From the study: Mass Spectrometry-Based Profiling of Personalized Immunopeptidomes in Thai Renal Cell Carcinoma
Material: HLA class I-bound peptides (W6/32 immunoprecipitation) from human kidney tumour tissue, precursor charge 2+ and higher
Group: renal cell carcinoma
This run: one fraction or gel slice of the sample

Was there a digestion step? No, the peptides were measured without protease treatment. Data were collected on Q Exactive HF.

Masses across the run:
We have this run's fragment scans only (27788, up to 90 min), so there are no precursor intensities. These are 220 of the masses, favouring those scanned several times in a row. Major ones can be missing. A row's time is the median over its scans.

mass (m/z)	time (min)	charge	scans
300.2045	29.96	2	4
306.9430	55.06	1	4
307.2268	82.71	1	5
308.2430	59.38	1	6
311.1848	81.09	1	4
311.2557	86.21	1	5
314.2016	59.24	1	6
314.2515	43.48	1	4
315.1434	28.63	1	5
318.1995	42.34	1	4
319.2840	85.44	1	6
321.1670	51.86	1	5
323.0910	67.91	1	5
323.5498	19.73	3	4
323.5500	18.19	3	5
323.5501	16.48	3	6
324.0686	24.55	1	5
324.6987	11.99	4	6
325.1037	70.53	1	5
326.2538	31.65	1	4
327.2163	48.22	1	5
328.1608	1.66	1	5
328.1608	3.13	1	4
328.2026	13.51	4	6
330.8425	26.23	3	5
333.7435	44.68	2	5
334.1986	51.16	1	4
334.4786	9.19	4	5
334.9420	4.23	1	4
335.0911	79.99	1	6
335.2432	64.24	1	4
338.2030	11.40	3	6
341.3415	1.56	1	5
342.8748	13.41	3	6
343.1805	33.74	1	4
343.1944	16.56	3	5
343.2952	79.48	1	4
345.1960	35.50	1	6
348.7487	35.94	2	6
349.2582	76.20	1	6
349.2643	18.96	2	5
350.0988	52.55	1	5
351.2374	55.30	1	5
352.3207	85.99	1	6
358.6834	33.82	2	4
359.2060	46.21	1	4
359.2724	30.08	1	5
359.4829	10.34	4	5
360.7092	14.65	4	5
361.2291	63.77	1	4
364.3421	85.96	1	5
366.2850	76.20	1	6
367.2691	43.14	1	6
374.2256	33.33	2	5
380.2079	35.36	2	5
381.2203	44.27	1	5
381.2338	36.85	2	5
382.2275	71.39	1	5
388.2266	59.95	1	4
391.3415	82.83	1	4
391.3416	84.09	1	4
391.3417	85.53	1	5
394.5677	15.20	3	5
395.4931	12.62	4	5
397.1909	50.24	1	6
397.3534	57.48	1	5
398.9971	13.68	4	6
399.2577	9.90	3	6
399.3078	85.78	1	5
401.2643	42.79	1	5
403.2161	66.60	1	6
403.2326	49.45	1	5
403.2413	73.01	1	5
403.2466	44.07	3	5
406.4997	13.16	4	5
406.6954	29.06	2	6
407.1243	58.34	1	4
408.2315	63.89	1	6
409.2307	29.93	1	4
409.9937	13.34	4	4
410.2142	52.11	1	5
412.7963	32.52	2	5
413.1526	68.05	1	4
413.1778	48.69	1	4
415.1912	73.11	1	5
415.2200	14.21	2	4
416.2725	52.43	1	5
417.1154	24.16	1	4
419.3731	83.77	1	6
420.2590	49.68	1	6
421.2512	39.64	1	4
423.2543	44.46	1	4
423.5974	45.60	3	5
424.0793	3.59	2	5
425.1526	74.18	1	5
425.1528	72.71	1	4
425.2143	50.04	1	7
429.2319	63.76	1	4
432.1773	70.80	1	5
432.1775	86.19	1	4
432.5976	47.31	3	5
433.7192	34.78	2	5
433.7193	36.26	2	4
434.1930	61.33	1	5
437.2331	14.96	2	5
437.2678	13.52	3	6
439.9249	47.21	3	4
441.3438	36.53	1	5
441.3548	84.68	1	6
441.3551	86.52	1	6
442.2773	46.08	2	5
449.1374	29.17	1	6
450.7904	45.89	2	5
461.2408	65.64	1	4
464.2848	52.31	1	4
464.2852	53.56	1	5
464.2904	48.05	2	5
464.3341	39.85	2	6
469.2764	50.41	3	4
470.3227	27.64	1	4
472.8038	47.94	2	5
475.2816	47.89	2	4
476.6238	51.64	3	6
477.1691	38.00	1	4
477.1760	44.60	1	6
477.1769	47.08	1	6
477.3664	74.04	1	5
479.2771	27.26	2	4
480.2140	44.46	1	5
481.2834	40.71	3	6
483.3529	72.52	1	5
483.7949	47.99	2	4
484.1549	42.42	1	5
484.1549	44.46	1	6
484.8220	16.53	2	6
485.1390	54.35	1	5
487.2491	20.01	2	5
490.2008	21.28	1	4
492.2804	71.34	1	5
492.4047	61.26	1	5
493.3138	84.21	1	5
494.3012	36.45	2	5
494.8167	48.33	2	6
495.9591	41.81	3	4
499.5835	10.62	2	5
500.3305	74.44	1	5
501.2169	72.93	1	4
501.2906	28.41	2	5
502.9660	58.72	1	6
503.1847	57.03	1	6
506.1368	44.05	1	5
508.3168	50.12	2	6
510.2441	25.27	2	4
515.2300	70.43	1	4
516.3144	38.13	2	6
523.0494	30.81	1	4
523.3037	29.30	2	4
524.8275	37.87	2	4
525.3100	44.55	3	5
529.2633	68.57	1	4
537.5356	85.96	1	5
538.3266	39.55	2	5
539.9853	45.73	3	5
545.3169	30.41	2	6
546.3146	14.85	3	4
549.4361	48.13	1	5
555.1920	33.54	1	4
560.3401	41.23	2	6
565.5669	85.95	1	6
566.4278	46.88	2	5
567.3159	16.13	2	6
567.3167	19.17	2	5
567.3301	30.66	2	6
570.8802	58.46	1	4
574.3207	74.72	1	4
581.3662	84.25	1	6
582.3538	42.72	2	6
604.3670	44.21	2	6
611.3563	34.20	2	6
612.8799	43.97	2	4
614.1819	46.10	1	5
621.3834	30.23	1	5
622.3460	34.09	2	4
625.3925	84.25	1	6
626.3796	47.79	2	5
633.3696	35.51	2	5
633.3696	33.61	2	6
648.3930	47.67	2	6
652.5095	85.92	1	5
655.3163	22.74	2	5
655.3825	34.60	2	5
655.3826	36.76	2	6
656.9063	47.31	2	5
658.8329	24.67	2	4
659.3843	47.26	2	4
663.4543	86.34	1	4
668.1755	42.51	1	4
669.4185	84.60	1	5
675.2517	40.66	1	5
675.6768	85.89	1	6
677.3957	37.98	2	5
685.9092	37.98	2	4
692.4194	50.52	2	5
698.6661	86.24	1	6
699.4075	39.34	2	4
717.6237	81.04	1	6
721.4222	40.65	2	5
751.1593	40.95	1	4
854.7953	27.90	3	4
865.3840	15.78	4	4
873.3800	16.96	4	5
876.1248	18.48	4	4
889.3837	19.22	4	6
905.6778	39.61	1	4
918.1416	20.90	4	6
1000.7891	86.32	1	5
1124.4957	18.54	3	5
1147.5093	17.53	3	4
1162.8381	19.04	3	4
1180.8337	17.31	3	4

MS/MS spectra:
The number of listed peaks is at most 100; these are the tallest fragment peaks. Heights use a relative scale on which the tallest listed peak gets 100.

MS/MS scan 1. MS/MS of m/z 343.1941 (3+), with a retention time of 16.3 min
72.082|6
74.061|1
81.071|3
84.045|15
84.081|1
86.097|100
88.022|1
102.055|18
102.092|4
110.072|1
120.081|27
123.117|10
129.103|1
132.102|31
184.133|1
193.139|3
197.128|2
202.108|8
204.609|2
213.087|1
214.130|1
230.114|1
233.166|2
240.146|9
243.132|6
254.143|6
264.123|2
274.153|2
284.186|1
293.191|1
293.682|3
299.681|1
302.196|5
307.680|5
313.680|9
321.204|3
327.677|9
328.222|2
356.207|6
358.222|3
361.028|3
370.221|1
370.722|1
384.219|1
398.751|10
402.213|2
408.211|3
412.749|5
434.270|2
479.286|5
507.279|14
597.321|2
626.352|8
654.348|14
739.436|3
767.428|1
Peak labels:
* 132.10 = y1 +L
* 214.13 = b2 +GR
* 408.21 = b4 +HG
* 204.61 = b4^2+
* 507.28 = b5 +V
* 254.14 = b5^2+
* 654.35 = b6 +F
* 327.68 = b6^2+
* 767.43 = b7 +L
* 384.22 = b7^2+
* 243.13 = y2-18
* 479.29 = a5
* 626.35 = a6
* 739.44 = a7
* 72.08 = imm. V
* 84.05 = imm. E-18
* 86.10 = imm. L/I
* 102.06 = imm. E
* 110.07 = imm. H
* 120.08 = imm. F
Proposed sequence: GRHGVFLEL
Certainty: almost certain, 99%
Alternative assignments: none in contention

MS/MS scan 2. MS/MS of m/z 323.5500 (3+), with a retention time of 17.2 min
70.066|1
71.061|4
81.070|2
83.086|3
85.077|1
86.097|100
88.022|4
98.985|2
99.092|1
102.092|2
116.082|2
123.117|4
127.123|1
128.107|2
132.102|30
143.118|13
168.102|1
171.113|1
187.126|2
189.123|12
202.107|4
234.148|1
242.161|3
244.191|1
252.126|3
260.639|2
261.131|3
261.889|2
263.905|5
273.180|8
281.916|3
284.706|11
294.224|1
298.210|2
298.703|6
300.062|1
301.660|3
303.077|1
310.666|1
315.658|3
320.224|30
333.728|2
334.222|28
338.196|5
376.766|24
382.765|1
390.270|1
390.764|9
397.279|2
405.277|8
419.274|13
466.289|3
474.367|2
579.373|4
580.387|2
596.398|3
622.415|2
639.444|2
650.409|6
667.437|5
Peak labels:
* 132.10 = y1 +L
* 189.12 = y2 +G
* 242.16 = b4^2+
* 596.40 = b5 +L
* 298.70 = b5^2+
* 667.44 = b6 +A
* 334.22 = b6^2+
* 390.76 = b7^2+ +L
* 419.27 = b8^2+ +G
* 171.11 = y2-18
* 466.29 = b4-17
* 579.37 = b5-17
* 650.41 = b6-17
* 639.44 = a6
* 298.21 = int(LAL)
* 86.10 = imm. L/I
Proposed sequence: RRLGLALGL
Certainty: almost certain, 98%
Alternative assignments: none in contention

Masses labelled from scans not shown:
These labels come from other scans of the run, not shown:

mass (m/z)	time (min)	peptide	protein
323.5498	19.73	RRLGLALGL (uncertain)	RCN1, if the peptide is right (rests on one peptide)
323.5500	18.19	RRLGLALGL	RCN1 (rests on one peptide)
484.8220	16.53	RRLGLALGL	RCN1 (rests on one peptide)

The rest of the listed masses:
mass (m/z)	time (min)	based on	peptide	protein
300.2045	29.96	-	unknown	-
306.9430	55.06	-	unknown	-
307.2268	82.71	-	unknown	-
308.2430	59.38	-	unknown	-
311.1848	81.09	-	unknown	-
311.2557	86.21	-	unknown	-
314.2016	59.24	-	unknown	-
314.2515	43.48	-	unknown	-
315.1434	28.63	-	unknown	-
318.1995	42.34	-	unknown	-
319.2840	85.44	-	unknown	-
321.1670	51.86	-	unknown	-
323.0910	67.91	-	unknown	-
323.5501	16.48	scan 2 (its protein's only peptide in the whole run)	RRLGLALGL	RCN1 (rests on one peptide)
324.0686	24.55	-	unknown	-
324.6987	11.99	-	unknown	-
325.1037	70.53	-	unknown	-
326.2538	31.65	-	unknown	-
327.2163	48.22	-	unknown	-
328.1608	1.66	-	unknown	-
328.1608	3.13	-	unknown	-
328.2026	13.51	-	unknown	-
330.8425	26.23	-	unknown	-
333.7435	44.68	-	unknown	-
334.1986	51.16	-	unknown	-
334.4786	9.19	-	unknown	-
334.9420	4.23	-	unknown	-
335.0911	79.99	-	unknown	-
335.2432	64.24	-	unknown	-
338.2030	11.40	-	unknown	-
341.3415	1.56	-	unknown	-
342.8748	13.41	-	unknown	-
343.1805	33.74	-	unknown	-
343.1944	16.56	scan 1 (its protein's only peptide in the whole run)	GRHGVFLEL	PSMD2 (rests on one peptide)
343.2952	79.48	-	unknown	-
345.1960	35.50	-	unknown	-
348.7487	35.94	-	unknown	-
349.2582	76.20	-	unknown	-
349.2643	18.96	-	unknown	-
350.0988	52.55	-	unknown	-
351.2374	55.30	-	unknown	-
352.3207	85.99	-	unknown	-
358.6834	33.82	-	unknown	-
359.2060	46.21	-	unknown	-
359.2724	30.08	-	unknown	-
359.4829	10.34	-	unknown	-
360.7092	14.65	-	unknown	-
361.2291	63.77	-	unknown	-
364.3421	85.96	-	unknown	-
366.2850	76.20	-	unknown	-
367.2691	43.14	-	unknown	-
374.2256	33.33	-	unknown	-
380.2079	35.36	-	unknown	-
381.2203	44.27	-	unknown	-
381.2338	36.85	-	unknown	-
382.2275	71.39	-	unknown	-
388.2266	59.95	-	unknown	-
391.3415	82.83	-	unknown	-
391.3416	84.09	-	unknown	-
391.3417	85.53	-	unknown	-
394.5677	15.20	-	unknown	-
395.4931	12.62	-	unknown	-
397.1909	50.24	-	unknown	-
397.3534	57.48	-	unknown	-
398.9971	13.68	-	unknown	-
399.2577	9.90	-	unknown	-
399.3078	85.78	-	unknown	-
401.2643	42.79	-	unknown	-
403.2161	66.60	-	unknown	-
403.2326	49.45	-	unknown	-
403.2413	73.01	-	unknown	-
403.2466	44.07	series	probably an ethoxylated polymer, in a series 44.026 Da apart in neutral mass	-
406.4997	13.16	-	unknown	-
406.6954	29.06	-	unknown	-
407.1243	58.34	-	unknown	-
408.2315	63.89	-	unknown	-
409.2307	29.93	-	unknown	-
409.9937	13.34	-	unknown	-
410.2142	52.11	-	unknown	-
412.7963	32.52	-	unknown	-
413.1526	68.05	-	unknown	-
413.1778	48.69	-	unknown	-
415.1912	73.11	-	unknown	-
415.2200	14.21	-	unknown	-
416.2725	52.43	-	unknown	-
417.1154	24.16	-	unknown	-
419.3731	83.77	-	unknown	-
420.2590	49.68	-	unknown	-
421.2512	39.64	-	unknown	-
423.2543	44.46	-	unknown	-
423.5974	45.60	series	probably an ethoxylated polymer, in a series 44.026 Da apart in neutral mass	-
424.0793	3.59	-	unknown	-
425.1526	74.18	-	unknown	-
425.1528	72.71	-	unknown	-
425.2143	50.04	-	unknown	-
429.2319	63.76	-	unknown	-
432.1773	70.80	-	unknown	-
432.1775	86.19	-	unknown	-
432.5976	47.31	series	probably an ethoxylated polymer, in a series 44.026 Da apart in neutral mass	-
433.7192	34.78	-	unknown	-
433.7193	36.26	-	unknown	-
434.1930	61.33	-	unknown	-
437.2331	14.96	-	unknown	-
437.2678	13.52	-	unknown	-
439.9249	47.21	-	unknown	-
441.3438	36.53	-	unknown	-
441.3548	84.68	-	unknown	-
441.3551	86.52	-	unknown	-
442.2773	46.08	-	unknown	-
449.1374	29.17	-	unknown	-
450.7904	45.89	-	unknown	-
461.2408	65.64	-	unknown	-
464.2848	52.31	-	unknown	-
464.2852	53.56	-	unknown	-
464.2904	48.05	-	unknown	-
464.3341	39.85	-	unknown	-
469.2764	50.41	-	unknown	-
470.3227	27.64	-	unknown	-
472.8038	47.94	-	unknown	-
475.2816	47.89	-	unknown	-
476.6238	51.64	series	probably an ethoxylated polymer, in a series 44.026 Da apart in neutral mass	-
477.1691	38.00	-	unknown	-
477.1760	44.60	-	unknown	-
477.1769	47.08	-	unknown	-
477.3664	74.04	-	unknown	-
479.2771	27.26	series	probably an ethoxylated polymer, in a series 44.026 Da apart in neutral mass	-
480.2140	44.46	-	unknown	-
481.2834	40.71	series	probably an ethoxylated polymer, in a series 44.026 Da apart in neutral mass	-
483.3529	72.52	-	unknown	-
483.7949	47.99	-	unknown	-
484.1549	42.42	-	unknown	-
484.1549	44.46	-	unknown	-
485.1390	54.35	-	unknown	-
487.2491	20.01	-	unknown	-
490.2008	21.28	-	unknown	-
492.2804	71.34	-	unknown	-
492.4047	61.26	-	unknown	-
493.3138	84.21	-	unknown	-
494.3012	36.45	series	probably an ethoxylated polymer, in a series 44.026 Da apart in neutral mass	-
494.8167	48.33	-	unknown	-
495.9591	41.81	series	probably an ethoxylated polymer, in a series 44.026 Da apart in neutral mass	-
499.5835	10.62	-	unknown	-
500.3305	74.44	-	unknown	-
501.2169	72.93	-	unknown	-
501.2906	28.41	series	probably an ethoxylated polymer, in a series 44.026 Da apart in neutral mass	-
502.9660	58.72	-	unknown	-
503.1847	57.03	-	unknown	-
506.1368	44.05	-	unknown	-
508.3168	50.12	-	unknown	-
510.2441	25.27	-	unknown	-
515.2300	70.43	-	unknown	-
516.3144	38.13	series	probably an ethoxylated polymer, in a series 44.026 Da apart in neutral mass	-
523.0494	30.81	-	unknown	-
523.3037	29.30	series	probably an ethoxylated polymer, in a series 44.026 Da apart in neutral mass	-
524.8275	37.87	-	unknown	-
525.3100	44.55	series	probably an ethoxylated polymer, in a series 44.026 Da apart in neutral mass	-
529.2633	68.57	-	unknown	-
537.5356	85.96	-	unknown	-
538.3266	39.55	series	probably an ethoxylated polymer, in a series 44.026 Da apart in neutral mass	-
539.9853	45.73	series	probably an ethoxylated polymer, in a series 44.026 Da apart in neutral mass	-
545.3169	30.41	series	probably an ethoxylated polymer, in a series 44.026 Da apart in neutral mass	-
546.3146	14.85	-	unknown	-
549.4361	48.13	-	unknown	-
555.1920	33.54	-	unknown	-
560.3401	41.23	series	probably an ethoxylated polymer, in a series 44.026 Da apart in neutral mass	-
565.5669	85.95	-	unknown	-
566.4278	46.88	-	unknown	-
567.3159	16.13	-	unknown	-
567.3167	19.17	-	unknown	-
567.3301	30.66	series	probably an ethoxylated polymer, in a series 44.026 Da apart in neutral mass	-
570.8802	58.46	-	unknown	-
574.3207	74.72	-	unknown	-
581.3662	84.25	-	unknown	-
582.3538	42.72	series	probably an ethoxylated polymer, in a series 44.026 Da apart in neutral mass	-
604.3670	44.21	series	probably an ethoxylated polymer, in a series 44.026 Da apart in neutral mass	-
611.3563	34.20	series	probably an ethoxylated polymer, in a series 44.026 Da apart in neutral mass	-
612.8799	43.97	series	probably an ethoxylated polymer, in a series 44.026 Da apart in neutral mass	-
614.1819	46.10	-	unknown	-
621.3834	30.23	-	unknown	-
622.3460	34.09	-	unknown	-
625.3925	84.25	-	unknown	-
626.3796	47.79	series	probably an ethoxylated polymer, in a series 44.026 Da apart in neutral mass	-
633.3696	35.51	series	probably an ethoxylated polymer, in a series 44.026 Da apart in neutral mass	-
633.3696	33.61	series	probably an ethoxylated polymer, in a series 44.026 Da apart in neutral mass	-
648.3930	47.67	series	probably an ethoxylated polymer, in a series 44.026 Da apart in neutral mass	-
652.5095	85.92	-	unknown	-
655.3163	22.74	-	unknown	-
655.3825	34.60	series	probably an ethoxylated polymer, in a series 44.026 Da apart in neutral mass	-
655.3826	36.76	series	probably an ethoxylated polymer, in a series 44.026 Da apart in neutral mass	-
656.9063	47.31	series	probably an ethoxylated polymer, in a series 44.026 Da apart in neutral mass	-
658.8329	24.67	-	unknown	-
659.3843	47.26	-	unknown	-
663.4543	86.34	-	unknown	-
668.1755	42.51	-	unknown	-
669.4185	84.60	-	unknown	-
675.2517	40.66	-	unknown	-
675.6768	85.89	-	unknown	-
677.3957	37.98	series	probably an ethoxylated polymer, in a series 44.026 Da apart in neutral mass	-
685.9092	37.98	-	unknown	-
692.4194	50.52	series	probably an ethoxylated polymer, in a series 44.026 Da apart in neutral mass	-
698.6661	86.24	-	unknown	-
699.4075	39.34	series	probably an ethoxylated polymer, in a series 44.026 Da apart in neutral mass	-
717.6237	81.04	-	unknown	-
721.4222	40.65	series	probably an ethoxylated polymer, in a series 44.026 Da apart in neutral mass	-
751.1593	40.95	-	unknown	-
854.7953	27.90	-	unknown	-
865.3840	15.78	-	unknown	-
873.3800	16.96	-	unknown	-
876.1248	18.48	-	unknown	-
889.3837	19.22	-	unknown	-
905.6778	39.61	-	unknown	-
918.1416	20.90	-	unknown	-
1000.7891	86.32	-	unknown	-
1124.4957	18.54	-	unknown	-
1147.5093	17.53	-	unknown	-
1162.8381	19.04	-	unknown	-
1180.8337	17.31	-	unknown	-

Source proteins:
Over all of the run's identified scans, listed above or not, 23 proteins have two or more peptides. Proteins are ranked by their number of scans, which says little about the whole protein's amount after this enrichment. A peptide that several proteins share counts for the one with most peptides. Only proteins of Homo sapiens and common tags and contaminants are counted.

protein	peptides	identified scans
Dynein light chain roadblock-type 1 (DYNLRB1, Q9NP97)	2	12
Neuroblast differentiation-associated protein AHNAK (AHNAK, Q09666)	6	6
Guanine nucleotide-binding protein G(I)/G(S)/G(T) subunit beta-2 (GNB2, P62879) (or a close relative)	3	5
Calnexin (CANX, P27824)	2	5
Lysosome-associated membrane glycoprotein 1 (LAMP1, P11279) (or a close relative)	2	5
Tubulin alpha-1B chain (TUBA1B, P68363) (or a close relative)	2	5
26S proteasome non-ATPase regulatory subunit 14 (PSMD14, O00487)	2	4
Rho guanine nucleotide exchange factor 2 (ARHGEF2, Q92974)	2	4
Vimentin (VIM, P08670)	3	3
Alkyldihydroxyacetonephosphate synthase, peroxisomal (AGPS, O00116)	2	3
Probable ATP-dependent RNA helicase DDX6 (DDX6, P26196)	2	3
Serine hydroxymethyltransferase, cytosolic (SHMT1, P34896)	2	3
Complement C3 (C3, P01024)	2	3
Flavin-containing monooxygenase 3 (FMO3, P31513)	2	3
Collagen alpha-3(VI) chain (COL6A3, P12111)	2	2
Sodium/myo-inositol cotransporter (SLC5A3, P53794)	2	2
Protein transport protein Sec24C (SEC24C, P53992)	2	2
Alpha-1-antichymotrypsin (SERPINA3, P01011)	2	2
Myosin-11 (MYH11, P35749)	2	2
Guanine nucleotide exchange factor DBS (MCF2L, O15068)	2	2
Cell division cycle and apoptosis regulator protein 1 (CCAR1, Q8IX12)	2	2
ATP-binding cassette sub-family A member 2 (ABCA2, Q9BZC7)	2	2
C-X-C motif chemokine 11 (CXCL11, O14625)	2	2